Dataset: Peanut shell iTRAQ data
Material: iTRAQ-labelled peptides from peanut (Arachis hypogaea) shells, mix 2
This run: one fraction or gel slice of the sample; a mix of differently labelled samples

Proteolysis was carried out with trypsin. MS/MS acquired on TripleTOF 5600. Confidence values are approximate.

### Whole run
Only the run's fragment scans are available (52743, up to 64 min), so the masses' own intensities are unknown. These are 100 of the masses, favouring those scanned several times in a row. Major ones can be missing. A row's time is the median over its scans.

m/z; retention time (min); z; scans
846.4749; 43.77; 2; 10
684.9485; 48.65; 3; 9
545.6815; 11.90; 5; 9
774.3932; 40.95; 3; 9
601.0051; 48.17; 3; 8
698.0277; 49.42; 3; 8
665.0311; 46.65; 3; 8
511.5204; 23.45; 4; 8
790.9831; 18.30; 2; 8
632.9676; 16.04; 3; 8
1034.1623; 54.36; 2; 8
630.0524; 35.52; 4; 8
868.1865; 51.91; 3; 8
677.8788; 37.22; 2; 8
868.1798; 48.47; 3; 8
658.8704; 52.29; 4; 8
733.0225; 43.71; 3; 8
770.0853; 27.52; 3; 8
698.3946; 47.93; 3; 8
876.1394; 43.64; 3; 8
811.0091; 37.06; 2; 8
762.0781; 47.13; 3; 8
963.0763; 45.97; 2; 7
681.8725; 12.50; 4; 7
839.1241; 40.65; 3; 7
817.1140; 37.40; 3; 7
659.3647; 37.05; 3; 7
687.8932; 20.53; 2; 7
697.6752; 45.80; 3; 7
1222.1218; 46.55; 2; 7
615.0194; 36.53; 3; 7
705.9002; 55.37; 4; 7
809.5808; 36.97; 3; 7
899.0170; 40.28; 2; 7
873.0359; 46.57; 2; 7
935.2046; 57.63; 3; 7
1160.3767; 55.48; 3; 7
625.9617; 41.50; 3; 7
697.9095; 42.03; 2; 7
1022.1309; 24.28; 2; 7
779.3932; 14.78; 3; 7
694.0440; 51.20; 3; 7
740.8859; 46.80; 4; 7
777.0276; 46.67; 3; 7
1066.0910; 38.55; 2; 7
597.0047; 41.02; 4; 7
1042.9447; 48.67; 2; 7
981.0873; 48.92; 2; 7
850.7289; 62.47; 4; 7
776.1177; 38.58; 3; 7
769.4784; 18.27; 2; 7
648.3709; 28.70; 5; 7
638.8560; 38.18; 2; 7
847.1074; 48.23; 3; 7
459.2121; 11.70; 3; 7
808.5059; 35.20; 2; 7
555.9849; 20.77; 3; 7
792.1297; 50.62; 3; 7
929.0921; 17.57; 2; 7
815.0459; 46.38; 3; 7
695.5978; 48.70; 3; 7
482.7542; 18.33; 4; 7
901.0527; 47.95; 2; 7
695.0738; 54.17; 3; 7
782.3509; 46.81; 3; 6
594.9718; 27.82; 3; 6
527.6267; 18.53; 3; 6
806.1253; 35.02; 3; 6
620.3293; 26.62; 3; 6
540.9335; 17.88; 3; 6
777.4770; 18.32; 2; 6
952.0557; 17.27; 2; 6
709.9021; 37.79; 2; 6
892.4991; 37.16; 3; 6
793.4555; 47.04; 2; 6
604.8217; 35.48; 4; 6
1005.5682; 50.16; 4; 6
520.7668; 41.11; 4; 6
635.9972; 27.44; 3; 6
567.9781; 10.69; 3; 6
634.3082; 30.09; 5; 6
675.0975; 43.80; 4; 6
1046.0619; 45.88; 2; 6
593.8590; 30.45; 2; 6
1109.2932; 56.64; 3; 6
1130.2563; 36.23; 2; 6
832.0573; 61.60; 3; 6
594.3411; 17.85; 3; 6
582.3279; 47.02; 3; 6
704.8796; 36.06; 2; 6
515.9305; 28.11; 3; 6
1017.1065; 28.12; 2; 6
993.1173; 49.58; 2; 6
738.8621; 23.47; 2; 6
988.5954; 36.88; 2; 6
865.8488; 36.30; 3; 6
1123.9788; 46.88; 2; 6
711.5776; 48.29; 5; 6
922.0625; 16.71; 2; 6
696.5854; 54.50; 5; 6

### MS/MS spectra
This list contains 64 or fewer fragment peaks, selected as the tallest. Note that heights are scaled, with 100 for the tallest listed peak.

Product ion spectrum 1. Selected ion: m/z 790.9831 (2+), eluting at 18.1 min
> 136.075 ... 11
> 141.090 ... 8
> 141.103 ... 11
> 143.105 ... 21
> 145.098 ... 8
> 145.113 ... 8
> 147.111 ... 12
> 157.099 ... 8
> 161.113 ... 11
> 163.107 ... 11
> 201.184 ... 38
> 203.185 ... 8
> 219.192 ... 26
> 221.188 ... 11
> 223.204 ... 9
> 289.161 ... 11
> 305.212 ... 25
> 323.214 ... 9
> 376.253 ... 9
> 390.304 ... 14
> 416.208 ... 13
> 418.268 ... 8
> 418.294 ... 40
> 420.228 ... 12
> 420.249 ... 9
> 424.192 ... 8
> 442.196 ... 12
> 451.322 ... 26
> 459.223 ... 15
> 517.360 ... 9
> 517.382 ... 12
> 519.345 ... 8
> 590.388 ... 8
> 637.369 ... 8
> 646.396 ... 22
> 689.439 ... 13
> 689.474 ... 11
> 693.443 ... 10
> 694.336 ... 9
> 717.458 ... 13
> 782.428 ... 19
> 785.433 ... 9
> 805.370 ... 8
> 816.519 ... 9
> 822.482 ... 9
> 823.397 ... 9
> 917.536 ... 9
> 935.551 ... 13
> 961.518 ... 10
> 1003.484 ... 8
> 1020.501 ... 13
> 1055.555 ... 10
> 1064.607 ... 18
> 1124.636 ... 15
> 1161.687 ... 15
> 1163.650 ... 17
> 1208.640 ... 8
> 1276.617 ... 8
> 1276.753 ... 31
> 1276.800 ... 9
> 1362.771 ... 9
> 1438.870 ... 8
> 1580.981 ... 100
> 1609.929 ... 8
Call: [iTRAQ8plex]-IVEAVQGEK[iTRAQ8plex]
Confidence in the match: near certain, 99%
Peak identities: {"whole tag": 305.212, "a1": 390.304, "b1": 418.294, "y1": 451.322, "b2": 517.360, "b3": 646.396, "b4": 717.458, "b5": 816.519, "y6-18": 917.536, "y6": 935.551, "y7": 1064.607, "y8": 1163.650}

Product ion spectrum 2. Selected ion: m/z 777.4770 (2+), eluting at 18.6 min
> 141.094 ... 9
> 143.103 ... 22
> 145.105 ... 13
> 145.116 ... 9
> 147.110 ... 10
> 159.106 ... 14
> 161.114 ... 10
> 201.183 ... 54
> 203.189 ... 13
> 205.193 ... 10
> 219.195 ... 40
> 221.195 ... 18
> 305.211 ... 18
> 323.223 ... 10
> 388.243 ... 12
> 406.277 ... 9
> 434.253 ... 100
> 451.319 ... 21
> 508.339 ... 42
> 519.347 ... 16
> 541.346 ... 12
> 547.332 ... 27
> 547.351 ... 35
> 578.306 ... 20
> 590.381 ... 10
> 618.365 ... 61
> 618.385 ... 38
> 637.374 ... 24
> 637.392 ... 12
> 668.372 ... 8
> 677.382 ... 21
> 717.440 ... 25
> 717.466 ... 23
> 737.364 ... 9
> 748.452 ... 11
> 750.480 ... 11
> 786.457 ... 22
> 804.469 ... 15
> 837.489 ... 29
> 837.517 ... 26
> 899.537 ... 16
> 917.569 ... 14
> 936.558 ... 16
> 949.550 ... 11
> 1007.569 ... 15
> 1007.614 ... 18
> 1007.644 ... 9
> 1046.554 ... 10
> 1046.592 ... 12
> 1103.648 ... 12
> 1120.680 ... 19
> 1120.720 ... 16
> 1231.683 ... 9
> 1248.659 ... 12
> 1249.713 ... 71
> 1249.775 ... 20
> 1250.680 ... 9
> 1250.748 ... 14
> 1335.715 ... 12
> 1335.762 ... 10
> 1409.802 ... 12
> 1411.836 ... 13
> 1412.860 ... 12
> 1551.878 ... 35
Call: [iTRAQ8plex]-ELAVSIEGK[iTRAQ8plex]
Confidence in the match: near certain, 99%
Peak identities: {"whole tag": 305.211, "b1": 434.253, "y1": 451.319, "y2": 508.339, "a2": 519.347, "b2": 547.332, "a3": 590.381, "b3": 618.385, "y3": 637.374, "b4": 717.440, "y4": 750.480, "b5-18": 786.457, "b5": 804.469, "y5": 837.489, "b6-18": 899.537, "b6": 917.569, "y6": 936.558, "y7": 1007.614, "b7": 1046.592, "y8-17": 1103.648, "y8": 1120.680}

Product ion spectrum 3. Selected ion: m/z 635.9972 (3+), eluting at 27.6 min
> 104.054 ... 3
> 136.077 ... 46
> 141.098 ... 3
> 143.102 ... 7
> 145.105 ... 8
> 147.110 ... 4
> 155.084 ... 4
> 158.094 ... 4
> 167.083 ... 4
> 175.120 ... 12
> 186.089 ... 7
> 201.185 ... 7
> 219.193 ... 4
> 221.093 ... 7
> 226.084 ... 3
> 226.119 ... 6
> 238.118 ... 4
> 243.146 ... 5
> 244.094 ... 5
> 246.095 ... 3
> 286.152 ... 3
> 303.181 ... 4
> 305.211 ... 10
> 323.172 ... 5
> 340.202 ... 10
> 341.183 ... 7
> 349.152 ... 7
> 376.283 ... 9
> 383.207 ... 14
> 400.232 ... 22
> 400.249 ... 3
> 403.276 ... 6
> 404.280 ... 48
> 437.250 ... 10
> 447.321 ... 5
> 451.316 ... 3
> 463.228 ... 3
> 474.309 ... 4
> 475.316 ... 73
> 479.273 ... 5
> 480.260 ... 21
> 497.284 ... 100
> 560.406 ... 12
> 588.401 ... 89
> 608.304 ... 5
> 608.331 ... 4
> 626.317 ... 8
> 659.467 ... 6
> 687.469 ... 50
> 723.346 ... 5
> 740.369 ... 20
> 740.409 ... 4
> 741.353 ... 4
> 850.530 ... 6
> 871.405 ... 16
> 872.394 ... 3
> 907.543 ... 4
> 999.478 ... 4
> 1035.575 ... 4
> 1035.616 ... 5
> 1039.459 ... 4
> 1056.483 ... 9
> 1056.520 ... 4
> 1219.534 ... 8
Call: [iTRAQ8plex]-VALVYGQMNEPPGAR
Confidence in the match: near certain, 99%
Peak identities: {"M immonium": 104.054, "Y immonium": 136.077, "y1-17": 158.094, "y1": 175.120, "internal GQ": 186.089, "internal YG": 221.093, "internal NE-18": 226.084, "internal PGA": 226.119, "internal NE": 244.094, "y3-17": 286.152, "y3": 303.181, "whole tag": 305.211, "internal PPGA": 323.172, "internal YGQ": 349.152, "a1": 376.283, "y4-17": 383.207, "y4": 400.232, "b1": 404.280, "a2": 447.321, "b2": 475.316, "y5-17": 480.260, "y5": 497.284, "a3": 560.406, "b3": 588.401, "y6-18": 608.304, "y6": 626.317, "b4": 687.469, "y7-17": 723.346, "y7": 740.369, "b5": 850.530, "y8": 871.405, "b6": 907.543, "y9": 999.478, "b7": 1035.616, "y10-17": 1039.459, "y10": 1056.483, "y11": 1219.534}

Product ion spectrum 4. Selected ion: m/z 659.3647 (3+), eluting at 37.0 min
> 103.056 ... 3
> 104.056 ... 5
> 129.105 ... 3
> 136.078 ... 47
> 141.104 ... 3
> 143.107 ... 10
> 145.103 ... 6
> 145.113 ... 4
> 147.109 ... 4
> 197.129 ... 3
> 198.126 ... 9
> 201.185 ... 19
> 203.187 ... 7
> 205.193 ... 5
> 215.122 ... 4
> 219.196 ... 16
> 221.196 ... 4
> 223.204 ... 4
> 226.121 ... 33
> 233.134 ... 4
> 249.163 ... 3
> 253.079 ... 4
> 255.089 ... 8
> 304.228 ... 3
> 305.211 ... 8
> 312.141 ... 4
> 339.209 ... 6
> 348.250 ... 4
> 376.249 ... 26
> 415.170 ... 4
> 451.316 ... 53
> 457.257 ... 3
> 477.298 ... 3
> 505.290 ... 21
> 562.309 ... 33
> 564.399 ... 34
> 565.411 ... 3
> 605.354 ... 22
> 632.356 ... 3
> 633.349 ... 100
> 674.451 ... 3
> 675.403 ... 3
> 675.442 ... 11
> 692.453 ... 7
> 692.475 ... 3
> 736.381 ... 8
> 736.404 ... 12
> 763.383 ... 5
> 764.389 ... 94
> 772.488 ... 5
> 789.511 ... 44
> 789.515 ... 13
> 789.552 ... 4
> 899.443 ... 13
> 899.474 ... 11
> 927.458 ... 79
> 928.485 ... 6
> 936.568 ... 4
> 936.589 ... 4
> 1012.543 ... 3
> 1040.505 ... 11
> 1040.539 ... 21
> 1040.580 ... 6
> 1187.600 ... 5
Call: [iTRAQ8plex]-AEGAMYLFPQIK[iTRAQ8plex]
Confidence in the match: near certain, 99%
Peak identities: {"Y immonium": 136.078, "whole tag": 305.211, "a1": 348.250, "b1": 376.249, "y1": 451.316, "a2": 477.298, "b2": 505.290, "b3": 562.309, "y2": 564.399, "a4": 605.354, "b4": 633.349, "y3-18": 674.451, "y3-17": 675.442, "y3": 692.453, "y10^2": 736.404, "b5": 764.389, "y4-17": 772.488, "y4": 789.515, "b6": 927.458, "y5": 936.589, "a7": 1012.543, "b7": 1040.539, "b8": 1187.600}

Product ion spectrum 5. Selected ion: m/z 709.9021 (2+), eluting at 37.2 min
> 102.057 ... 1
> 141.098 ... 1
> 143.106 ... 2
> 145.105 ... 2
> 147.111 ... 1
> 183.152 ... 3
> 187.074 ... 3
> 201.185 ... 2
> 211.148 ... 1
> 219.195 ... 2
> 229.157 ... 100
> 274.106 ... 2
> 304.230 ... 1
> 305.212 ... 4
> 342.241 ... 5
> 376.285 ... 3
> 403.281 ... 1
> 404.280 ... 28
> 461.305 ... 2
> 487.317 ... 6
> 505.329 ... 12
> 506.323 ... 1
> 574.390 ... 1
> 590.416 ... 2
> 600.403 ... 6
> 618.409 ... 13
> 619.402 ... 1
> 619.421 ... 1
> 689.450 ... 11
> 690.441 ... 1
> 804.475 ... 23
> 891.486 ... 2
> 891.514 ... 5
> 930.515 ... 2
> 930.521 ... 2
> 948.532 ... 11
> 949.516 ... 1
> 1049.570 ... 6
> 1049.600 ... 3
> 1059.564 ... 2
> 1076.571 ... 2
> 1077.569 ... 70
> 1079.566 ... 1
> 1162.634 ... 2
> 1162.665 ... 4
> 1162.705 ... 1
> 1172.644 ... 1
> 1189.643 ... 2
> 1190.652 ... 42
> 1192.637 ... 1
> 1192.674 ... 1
Call: [iTRAQ8plex]-VTIADSGELPL
Confidence in the match: near certain, 99%
Peak identities: {"E immonium": 102.057, "y2": 229.157, "whole tag": 305.212, "y3": 342.241, "a1": 376.285, "b1": 404.280, "b2-18": 487.317, "b2": 505.329, "a3": 590.416, "b3-18": 600.403, "b3": 618.409, "b4": 689.450, "b5": 804.475, "b6": 891.514, "b7-18": 930.521, "b7": 948.532, "b8-18": 1059.564, "b8": 1077.569, "a9": 1162.665, "b9-18": 1172.644, "b9": 1190.652}

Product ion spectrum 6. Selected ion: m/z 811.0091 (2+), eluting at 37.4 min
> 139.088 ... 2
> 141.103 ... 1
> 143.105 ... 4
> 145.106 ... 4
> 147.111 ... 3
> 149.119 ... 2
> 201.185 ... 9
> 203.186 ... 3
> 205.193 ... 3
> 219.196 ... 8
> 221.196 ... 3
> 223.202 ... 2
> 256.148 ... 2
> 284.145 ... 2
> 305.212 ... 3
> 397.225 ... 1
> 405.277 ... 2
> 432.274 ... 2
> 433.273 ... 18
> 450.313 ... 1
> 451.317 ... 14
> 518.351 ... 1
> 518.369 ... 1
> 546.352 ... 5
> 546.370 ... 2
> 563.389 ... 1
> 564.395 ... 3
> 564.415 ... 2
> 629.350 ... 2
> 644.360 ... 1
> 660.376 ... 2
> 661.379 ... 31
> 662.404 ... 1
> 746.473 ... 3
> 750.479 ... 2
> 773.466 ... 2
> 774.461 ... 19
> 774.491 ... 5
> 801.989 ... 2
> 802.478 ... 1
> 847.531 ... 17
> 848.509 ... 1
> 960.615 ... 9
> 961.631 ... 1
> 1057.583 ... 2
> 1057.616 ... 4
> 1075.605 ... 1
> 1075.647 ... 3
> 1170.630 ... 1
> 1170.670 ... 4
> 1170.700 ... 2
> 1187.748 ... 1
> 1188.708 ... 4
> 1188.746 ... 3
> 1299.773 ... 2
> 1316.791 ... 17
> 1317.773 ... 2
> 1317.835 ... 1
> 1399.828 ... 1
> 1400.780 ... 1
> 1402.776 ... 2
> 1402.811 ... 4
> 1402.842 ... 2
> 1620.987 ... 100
Call: [iTRAQ8plex]-QLDLPWLK[iTRAQ8plex]
Confidence in the match: near certain, 99%
Peak identities: {"whole tag": 305.212, "a1": 405.277, "b1": 433.273, "y1": 451.317, "b2": 546.352, "y2": 564.395, "b3-17": 644.360, "b3": 661.379, "a4": 746.473, "y3": 750.479, "b4": 774.461, "prec-18^2": 801.989, "prec-17^2": 802.478, "y4": 847.531, "y5": 960.615, "b6": 1057.583, "y6-18": 1057.616, "y6": 1075.647, "b7": 1170.670, "y7-18": 1170.700, "prec": 1620.987}

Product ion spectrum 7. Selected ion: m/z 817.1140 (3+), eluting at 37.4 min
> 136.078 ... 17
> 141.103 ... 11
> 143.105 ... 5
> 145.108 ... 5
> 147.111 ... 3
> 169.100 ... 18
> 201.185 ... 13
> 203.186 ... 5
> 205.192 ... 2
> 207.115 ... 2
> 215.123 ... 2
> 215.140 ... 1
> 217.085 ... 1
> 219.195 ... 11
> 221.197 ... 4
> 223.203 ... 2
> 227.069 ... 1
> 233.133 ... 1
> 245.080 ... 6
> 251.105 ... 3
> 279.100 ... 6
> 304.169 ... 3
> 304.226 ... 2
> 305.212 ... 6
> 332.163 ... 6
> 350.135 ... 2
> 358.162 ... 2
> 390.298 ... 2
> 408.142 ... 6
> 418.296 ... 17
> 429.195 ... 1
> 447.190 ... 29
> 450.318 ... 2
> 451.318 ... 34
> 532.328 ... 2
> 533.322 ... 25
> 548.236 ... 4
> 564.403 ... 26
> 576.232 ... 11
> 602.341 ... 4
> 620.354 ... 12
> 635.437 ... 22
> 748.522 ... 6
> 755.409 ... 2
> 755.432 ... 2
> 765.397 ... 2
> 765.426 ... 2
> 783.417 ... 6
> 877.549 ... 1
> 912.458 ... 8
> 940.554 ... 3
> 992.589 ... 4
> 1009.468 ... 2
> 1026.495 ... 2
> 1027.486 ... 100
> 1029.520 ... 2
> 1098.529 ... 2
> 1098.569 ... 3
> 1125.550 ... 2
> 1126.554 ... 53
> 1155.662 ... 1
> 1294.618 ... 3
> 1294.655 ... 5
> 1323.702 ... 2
Call: [iTRAQ8plex]-IDSYEDVPAYDELALK[iTRAQ8plex]
Confidence in the match: near certain, 99%
Peak identities: {"Y immonium": 136.078, "whole tag": 305.212, "internal AYD": 350.135, "internal DEL": 358.162, "a1": 390.298, "internal YED": 408.142, "b1": 418.296, "internal DELA": 429.195, "internal PAYD": 447.190, "y1": 451.318, "b2": 533.322, "y2": 564.403, "internal PAYDE": 576.232, "b3-18": 602.341, "b3": 620.354, "y3": 635.437, "y4": 748.522, "b4": 783.417, "b5": 912.458, "y6": 992.589, "b6-18": 1009.468, "b6": 1027.486, "b7": 1126.554, "y7": 1155.662, "b9": 1294.655}

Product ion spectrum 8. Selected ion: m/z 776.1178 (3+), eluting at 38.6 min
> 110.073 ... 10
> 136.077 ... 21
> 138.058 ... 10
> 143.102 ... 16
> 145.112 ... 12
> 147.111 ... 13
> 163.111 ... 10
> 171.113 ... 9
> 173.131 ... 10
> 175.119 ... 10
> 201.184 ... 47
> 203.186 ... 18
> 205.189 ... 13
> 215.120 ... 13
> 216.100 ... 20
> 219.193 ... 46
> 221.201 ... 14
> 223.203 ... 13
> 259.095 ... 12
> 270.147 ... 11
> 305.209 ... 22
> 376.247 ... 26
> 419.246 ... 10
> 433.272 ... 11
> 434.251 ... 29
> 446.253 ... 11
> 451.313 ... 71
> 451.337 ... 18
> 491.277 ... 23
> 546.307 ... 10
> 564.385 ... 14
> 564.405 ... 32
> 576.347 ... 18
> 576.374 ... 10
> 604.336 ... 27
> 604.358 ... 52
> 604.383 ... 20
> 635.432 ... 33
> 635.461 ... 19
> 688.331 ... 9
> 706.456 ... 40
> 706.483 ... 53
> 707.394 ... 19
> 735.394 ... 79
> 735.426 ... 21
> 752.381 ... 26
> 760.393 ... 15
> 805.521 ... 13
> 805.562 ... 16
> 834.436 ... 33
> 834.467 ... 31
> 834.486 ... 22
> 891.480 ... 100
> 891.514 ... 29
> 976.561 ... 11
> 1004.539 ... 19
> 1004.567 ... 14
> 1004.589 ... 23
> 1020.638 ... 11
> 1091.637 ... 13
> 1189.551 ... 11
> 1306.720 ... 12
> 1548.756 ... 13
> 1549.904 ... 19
Call: [iTRAQ8plex]-EGLMVGISSGANTVAALK[iTRAQ8plex]
Confidence in the match: near certain, 99%
Peak identities: {"whole tag": 305.209, "b1": 434.251, "y1": 451.313, "b2": 491.277, "y2": 564.405, "a3": 576.374, "b3": 604.358, "y3": 635.432, "y4": 706.483, "b4": 735.394, "b5": 834.467, "b6": 891.480, "b7": 1004.567, "y7": 1020.638, "b11": 1306.720}

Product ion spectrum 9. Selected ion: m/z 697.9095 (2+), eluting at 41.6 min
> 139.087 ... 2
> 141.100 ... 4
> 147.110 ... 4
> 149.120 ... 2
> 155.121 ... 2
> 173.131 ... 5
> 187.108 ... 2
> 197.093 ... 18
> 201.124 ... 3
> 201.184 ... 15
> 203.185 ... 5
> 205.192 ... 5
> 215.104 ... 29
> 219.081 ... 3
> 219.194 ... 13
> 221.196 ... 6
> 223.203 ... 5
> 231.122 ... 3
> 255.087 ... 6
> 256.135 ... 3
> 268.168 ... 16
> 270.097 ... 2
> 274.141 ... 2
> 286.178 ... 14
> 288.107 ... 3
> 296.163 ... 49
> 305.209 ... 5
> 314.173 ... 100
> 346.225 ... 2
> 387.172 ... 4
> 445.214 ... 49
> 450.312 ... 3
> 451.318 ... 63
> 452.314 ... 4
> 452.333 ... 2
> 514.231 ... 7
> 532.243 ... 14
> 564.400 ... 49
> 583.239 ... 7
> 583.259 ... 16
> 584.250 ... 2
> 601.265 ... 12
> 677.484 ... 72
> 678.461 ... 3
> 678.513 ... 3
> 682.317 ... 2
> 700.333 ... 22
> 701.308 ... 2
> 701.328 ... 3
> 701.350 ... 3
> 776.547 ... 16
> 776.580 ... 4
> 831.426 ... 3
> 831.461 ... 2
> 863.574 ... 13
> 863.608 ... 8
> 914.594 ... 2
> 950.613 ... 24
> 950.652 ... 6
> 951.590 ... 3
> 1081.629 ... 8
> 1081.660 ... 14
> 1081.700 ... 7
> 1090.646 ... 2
Call: [Acetyl]-ATVMSSVLLK[iTRAQ8plex]
Confidence in the match: near certain, 99%
Peak identities: {"a2": 187.108, "b2-18": 197.093, "internal TV": 201.124, "b2": 215.104, "internal MS": 219.081, "internal SSV": 274.141, "a3": 286.178, "b3-18": 296.163, "b3": 314.173, "b4": 445.214, "y1": 451.318, "b5-18": 514.231, "b5": 532.243, "y2": 564.400, "b6-18": 601.265, "y3": 677.484, "b7-18": 700.333, "y4": 776.547, "b8": 831.426, "y5": 863.574, "y6": 950.613, "y7": 1081.660}

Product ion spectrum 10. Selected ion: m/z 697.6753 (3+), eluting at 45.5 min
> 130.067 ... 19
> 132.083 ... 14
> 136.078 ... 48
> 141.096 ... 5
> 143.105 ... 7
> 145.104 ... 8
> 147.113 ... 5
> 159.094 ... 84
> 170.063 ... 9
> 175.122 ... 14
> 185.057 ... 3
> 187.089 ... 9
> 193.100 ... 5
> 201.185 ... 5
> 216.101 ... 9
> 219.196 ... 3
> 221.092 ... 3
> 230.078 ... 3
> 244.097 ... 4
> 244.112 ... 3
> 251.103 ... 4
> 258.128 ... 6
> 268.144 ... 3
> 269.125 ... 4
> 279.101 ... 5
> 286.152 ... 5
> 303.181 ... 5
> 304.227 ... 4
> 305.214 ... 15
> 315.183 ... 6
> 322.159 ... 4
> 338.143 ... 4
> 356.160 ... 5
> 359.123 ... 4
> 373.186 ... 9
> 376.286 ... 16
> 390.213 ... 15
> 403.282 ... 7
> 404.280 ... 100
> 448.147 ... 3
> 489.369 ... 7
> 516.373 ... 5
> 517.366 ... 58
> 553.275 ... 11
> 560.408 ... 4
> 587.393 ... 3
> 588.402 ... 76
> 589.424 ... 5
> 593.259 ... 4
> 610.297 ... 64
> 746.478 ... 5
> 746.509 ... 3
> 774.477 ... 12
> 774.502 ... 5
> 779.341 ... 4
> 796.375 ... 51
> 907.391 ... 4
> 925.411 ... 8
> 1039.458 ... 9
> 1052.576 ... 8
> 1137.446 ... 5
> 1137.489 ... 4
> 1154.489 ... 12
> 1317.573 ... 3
Call: [iTRAQ8plex]-VIAWYDNEWGYSQR
Confidence in the match: near certain, 99%
Peak identities: {"Y immonium": 136.078, "W immonium": 159.094, "y1": 175.122, "internal GY": 221.092, "internal DN": 230.078, "internal YS": 251.103, "internal YD": 279.101, "y2-17": 286.152, "y2": 303.181, "whole tag": 305.214, "internal DNE": 359.123, "y3-17": 373.186, "a1": 376.286, "y3": 390.213, "b1": 404.280, "a2": 489.369, "b2": 517.366, "y4": 553.275, "a3": 560.408, "b3": 588.402, "y5-17": 593.259, "y5": 610.297, "b4": 774.477, "y6-17": 779.341, "y6": 796.375, "y7-18": 907.391, "y7": 925.411, "y8": 1039.458, "b6": 1052.576, "y9-17": 1137.446, "y9": 1154.489, "y10": 1317.573}

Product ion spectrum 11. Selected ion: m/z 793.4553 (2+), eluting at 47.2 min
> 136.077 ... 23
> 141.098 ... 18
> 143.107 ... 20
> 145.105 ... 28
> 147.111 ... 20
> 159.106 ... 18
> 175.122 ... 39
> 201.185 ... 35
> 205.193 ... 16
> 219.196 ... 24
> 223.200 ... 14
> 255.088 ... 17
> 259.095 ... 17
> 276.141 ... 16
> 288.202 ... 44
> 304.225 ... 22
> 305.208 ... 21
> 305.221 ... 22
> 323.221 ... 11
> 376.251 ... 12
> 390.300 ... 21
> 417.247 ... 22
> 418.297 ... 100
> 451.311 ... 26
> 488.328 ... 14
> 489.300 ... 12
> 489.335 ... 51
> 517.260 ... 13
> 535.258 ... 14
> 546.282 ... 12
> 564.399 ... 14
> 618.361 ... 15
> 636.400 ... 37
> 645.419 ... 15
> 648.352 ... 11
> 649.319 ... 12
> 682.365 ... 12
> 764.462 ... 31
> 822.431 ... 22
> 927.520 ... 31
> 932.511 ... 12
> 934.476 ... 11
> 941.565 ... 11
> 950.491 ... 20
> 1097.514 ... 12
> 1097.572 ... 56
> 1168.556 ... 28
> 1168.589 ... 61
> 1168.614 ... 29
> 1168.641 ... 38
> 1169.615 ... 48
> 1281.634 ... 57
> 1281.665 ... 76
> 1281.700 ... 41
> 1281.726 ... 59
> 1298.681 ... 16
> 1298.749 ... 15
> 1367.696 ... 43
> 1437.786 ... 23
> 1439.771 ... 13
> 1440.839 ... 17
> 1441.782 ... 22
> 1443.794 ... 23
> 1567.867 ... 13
Call: [iTRAQ8plex]-LAFQYLEELR
Confidence in the match: near certain, 99%
Peak identities: {"Y immonium": 136.077, "y1": 175.122, "y2": 288.202, "a1": 390.300, "y3": 417.247, "b1": 418.297, "b2": 489.335, "y4": 546.282, "b3": 636.400, "b4": 764.462, "y6": 822.431, "b5": 927.520, "y7": 950.491, "y8": 1097.572, "y9": 1168.589, "b8-17": 1281.665, "b8": 1298.681}

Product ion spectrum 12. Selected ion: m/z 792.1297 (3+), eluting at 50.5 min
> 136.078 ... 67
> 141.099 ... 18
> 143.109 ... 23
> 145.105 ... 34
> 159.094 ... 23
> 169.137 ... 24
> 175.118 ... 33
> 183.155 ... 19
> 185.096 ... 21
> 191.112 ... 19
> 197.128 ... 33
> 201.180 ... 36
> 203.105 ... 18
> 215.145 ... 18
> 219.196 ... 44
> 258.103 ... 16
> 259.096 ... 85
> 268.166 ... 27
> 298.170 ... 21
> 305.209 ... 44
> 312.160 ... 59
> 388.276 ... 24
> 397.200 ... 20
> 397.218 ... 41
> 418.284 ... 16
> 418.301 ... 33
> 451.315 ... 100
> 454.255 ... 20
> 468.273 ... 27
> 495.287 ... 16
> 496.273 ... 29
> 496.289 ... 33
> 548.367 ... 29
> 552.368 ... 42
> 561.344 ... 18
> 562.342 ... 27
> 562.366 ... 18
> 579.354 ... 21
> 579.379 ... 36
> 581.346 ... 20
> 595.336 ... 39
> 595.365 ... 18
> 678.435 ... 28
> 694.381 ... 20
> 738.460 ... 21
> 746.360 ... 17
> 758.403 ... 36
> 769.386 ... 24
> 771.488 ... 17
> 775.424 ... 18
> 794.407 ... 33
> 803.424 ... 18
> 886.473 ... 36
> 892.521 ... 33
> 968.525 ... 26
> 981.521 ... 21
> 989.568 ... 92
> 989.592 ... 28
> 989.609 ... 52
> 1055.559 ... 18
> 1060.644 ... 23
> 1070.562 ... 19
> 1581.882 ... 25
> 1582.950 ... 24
Call: TTIPVAEVVYGALAPVDVQK[iTRAQ8plex]
Confidence in the match: very likely, 90%
Peak identities: {"Y immonium": 136.078, "b2": 203.105, "internal PVA": 268.166, "b3-18": 298.170, "y1": 451.315, "internal PVAEV": 496.273, "y2-17": 562.342, "y2": 579.379, "y3": 678.435, "b7-18": 694.381, "b9-18": 892.521, "y6": 989.592, "b10-18": 1055.559, "y7": 1060.644, "b16": 1581.882}

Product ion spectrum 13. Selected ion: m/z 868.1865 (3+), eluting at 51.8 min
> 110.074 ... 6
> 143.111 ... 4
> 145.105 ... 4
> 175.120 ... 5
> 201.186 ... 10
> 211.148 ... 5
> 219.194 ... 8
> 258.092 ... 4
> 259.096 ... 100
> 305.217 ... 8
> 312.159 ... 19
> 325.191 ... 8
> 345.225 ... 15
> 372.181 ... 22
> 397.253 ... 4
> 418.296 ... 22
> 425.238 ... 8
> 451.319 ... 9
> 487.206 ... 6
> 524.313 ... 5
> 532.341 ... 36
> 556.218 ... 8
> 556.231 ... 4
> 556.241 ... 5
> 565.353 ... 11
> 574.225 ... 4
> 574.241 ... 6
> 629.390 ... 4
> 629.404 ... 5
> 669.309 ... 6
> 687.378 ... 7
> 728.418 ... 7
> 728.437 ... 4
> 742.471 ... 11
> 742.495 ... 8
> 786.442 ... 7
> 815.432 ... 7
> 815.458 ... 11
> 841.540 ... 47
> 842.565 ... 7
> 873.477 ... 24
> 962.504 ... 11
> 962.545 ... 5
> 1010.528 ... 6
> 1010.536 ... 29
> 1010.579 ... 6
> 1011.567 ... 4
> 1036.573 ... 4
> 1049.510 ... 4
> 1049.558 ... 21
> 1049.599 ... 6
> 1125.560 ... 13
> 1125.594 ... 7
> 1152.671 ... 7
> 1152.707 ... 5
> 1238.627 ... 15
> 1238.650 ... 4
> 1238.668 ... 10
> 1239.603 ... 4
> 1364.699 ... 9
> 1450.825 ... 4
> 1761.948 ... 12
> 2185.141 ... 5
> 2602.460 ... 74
Call: [iTRAQ8plex]-INPLVPVDLVIDHSVQVDVAR
Confidence in the match: near certain, 99%
Peak identities: {"y1": 175.120, "y3": 345.225, "b1": 418.296, "internal PVDL": 425.238, "b2": 532.341, "b3": 629.390, "y6": 687.378, "b4": 742.471, "y7": 786.442, "b5": 841.540, "y8": 873.477, "y9": 1010.536, "y10": 1125.560, "b8": 1152.707, "y11": 1238.650, "y16": 1761.948}

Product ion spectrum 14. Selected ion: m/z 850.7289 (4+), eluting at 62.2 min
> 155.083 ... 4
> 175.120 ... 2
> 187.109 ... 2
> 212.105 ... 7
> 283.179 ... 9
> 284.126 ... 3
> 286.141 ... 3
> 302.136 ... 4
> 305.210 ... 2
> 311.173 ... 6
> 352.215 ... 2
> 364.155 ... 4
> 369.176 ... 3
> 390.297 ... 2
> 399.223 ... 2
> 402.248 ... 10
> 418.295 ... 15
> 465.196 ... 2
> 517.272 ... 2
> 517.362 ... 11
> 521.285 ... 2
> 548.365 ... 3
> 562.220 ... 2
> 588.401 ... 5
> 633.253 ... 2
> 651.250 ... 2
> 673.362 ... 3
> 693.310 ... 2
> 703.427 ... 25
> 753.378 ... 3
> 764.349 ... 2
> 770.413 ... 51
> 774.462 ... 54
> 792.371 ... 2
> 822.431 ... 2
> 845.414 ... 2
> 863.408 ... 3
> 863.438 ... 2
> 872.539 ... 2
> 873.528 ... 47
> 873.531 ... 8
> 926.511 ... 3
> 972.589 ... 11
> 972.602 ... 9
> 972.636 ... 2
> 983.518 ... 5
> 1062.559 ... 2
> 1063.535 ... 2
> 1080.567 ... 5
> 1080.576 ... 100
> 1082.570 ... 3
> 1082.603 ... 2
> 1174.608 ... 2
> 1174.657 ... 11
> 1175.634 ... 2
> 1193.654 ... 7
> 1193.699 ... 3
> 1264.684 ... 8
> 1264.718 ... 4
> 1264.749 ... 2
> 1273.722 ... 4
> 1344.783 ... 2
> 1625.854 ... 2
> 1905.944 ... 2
Call: [iTRAQ8plex]-IVADAVVSDVADTTFDLVALPGGVPGVDNLR
Confidence in the match: near certain, 99%
Peak identities: {"y1": 175.120, "internal VS": 187.109, "internal VAD": 286.141, "internal VSD": 302.136, "whole tag": 305.210, "internal PGVD": 369.176, "a1": 390.297, "internal DLVA": 399.223, "y3": 402.248, "b1": 418.295, "internal DTTF": 465.196, "y4": 517.272, "b2": 517.362, "b3": 588.401, "y6": 673.362, "b4": 703.427, "y7-17": 753.378, "y7": 770.413, "b5": 774.462, "b6": 873.531, "y9": 926.511, "b7": 972.602, "y10": 983.518, "y11-18": 1062.559, "y11-17": 1063.535, "y11": 1080.576, "b9": 1174.657, "y12-18": 1175.634, "y12": 1193.654, "y13": 1264.684, "b10": 1273.722, "b11": 1344.783, "b16-18": 1905.944}

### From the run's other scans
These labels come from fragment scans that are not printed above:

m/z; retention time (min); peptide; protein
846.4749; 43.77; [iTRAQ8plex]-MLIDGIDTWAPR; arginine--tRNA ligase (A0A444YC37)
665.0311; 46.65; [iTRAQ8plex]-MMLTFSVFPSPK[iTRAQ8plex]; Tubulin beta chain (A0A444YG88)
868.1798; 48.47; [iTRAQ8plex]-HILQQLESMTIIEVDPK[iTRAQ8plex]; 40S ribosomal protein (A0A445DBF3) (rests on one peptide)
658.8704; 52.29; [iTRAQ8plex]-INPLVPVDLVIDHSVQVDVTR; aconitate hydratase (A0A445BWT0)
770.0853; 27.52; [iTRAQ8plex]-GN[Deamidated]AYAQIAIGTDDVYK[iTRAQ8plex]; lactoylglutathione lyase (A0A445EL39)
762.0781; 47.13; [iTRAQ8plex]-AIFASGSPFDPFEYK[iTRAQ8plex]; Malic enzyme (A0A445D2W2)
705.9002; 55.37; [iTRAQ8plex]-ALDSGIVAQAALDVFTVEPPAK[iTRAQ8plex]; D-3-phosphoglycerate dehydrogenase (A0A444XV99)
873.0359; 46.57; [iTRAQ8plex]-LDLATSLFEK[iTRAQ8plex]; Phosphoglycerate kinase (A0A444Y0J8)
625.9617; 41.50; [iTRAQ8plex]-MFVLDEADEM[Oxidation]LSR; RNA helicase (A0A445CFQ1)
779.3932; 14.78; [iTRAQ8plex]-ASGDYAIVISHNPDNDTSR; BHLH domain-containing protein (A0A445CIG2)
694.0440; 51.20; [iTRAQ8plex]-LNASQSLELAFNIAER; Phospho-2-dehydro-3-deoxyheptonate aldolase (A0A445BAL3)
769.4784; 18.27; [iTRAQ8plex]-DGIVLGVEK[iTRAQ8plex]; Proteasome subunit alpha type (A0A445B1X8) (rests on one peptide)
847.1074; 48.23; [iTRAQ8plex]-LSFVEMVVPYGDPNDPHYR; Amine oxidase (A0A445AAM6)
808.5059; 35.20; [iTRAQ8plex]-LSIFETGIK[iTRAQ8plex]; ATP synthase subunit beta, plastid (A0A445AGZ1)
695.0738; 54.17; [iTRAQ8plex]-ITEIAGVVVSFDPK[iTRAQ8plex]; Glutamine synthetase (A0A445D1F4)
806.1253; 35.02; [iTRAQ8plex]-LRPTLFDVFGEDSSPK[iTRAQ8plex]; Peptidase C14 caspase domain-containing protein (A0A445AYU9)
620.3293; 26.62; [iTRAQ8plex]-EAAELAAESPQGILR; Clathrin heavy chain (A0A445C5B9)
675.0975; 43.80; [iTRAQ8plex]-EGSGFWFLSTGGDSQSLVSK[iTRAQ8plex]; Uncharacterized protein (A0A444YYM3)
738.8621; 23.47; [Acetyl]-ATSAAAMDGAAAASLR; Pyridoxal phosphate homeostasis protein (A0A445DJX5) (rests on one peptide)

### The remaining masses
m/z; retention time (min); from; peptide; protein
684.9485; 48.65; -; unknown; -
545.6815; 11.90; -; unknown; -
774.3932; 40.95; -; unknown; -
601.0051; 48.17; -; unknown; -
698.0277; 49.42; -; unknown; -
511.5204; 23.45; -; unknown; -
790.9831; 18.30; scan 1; [iTRAQ8plex]-IVEAVQGEK[iTRAQ8plex]; Leucine aminopeptidase (A0A444XUU8)
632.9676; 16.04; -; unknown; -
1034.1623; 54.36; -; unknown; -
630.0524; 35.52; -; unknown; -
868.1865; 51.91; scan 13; [iTRAQ8plex]-INPLVPVDLVIDHSVQVDVAR; Aconitate hydratase (A0A445E1C3)
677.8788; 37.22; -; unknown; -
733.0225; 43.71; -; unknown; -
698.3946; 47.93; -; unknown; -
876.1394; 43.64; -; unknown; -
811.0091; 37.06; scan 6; [iTRAQ8plex]-QLDLPWLK[iTRAQ8plex]; Tyrosinase copper-binding domain-containing protein (A0A445DP80)
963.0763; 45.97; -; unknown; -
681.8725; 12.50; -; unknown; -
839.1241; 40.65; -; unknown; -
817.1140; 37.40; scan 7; [iTRAQ8plex]-IDSYEDVPAYDELALK[iTRAQ8plex]; Cysteine proteinase (A0A444YW80)
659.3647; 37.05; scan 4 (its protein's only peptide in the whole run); [iTRAQ8plex]-AEGAMYLFPQIK[iTRAQ8plex]; alanine transaminase (A0A445EHH3) (rests on one peptide)
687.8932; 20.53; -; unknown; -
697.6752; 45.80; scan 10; [iTRAQ8plex]-VIAWYDNEWGYSQR; Glyceraldehyde-3-phosphate dehydrogenase (F8UX79)
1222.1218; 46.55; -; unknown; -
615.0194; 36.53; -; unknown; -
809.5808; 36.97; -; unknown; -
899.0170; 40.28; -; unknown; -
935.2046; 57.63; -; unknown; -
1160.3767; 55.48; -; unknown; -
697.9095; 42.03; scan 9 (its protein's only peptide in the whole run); [Acetyl]-ATVMSSVLLK[iTRAQ8plex]; Steroid 5-alpha-reductase (A0A6B9VCW3) (rests on one peptide)
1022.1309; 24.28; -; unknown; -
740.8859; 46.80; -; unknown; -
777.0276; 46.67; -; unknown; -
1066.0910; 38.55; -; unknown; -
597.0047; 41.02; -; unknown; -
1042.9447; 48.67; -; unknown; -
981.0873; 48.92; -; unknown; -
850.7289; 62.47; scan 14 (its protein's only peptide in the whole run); [iTRAQ8plex]-IVADAVVSDVADTTFDLVALPGGVPGVDNLR; DJ-1/PfpI domain-containing protein (A0A445CI93) (rests on one peptide)
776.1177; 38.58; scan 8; [iTRAQ8plex]-EGLMVGISSGANTVAALK[iTRAQ8plex]; a variant or close relative of Cysteine synthase (A0A444ZMJ6)
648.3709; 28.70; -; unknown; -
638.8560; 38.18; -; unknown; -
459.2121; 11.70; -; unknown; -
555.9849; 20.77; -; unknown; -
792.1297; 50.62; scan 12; TTIPVAEVVYGALAPVDVQK[iTRAQ8plex]; Uncharacterized protein (A0A445CIH8)
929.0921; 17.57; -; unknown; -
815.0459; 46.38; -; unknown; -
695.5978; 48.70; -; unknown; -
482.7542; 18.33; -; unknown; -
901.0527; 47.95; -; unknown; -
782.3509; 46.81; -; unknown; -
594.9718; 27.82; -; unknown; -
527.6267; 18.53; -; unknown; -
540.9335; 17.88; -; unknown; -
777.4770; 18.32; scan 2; [iTRAQ8plex]-ELAVSIEGK[iTRAQ8plex]; T-complex protein 1 subunit eta (A0A444YEC9)
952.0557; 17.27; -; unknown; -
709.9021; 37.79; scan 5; [iTRAQ8plex]-VTIADSGELPL; Peptidyl-prolyl cis-trans isomerase (A0A445EW07)
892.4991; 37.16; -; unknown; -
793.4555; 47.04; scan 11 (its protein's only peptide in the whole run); [iTRAQ8plex]-LAFQYLEELR; 25.3 kDa vesicle transport protein (A0A444X7K5) (rests on one peptide)
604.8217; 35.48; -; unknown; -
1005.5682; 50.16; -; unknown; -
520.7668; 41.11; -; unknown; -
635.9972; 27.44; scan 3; [iTRAQ8plex]-VALVYGQMNEPPGAR; ATP synthase subunit beta, plastid (A0A445AGZ1)
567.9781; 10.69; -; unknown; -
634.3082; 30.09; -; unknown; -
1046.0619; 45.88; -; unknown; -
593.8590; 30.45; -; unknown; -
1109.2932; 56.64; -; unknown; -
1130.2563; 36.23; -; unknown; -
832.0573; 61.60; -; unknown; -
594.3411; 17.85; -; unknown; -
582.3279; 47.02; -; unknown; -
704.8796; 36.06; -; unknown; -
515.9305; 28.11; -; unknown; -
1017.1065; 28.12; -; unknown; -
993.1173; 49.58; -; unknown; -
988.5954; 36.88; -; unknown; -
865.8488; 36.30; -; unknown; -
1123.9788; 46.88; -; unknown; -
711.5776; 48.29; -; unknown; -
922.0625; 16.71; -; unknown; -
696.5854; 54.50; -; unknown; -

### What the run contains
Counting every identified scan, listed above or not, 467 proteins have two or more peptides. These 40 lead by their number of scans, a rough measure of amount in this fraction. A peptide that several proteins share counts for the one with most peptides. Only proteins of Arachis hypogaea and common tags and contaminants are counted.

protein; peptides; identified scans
Lectin (Ahy_B09g098987, A0A444XSL0); 13; 250
Tr-type G domain-containing protein (Ahy_B08g091358, A0A444Y212); 8; 62
Alpha-methyl-mannoside-specific lectin (Q70DJ5); 4; 55
Lipoxygenase (Ahy_A09g045482, A0A445BMH6); 13; 43
Legume lectin domain-containing protein (Ahy_A09g041435, A0A445BCS5); 4; 37
ATP synthase subunit beta (Ahy_B09g099922, A0A444XW75); 8; 31
5-methyltetrahydropteroyltriglutamate--homocysteine S-methyltransferase (Ahy_B06g084100, A0A444YR86); 9; 30
Legume lectin domain-containing protein (Ahy_A09g041438, A0A445BCR7); 9; 30
Agglutinin (Ahy_B09g099017, A0A444XSM6); 3; 30
Heat shock cognate 70 kDa protein (Ahy_B03g068396, A0A445A9Y6); 4; 28
ATP synthase subunit beta, plastid (Ahy_B02g059665, A0A445AGZ1); 7; 27
Cupin type-1 domain-containing protein (Ahy_A03g010686, A0A445DN63); 3; 27
Catalase (Ahy_A08g037744, A0A445BRP0); 7; 26
Adenosylhomocysteinase (Ahy_B03g061767, A0A444ZRU7); 3; 26
V-type proton ATPase catalytic subunit A (Ahy_A04g021649, A0A445DLJ6); 5; 25
Malic enzyme (Ahy_A05g023259, A0A445D2W2); 9; 24
Glyceraldehyde-3-phosphate dehydrogenase (Ahy_B08g088981, A0A444XWG6); 8; 24
Elongation factor 1-alpha (Ahy_A09g041498, A0A445BD10); 4; 23
Histidine kinase/HSP90-like ATPase domain-containing protein (Ahy_A07g031110, A0A445C2X2); 9; 22
Clp R domain-containing protein (Ahy_A08g041178, A0A445C1V2); 7; 21
Phosphoglycerate kinase (Ahy_B08g090732, A0A444Y0J8); 4; 21
Isocitrate dehydrogenase [NADP] (Ahy_A07g032256, A0A444YCA5); 7; 20
Aconitate hydratase (Ahy_A03g015651, A0A445E1C3); 7; 19
Protein disulfide-isomerase (Ahy_A07g033739, A0A445C9Y8); 7; 19
Phospho-2-dehydro-3-deoxyheptonate aldolase (Ahy_A10g050833, A0A445BAL3); 6; 18
phosphopyruvate hydratase (Ahy_B06g082926, A0A444YP26); 7; 17
D-3-phosphoglycerate dehydrogenase (Ahy_B09g099960, A0A444XV99); 5; 17
Formate dehydrogenase, mitochondrial (Ahy_A05g022553, A0A444Z225); 5; 17
Lipoxygenase (Ahy_A09g045487, A0A445BMH5); 6; 16
Peptidyl-prolyl cis-trans isomerase (Ahy_A01g004413, A0A445EW07); 2; 16
phosphoenolpyruvate carboxylase (Ahy_A03g014768, A0A445DYI0); 9; 14
Delta-1-pyrroline-5-carboxylate synthase (Ahy_B04g072623, A0A444ZNE3); 7; 14
RNA helicase (Ahy_A07g036260, A0A445CFQ1); 5; 14
Glutamine synthetase (Ahy_A05g022752, A0A445D1F4); 5; 14
malate dehydrogenase (Ahy_B09g097821, A0A444XPX7); 4; 14
ERBB-3 BINDING PROTEIN 1 (Ahy_B04g071034, A0A444ZJQ9); 4; 14
Enoyl reductase (ER) domain-containing protein (Ahy_A06g029967, A0A445CUR8); 4; 14
Triosephosphate isomerase (Ahy_A08g039181, A0A445BVJ1); 4; 14
Inosine-5'-monophosphate dehydrogenase (Ahy_A02g006598, A0A445EAD2); 3; 14
Lactoylglutathione lyase (Ahy_A04g021207, A0A445DJL0); 5; 13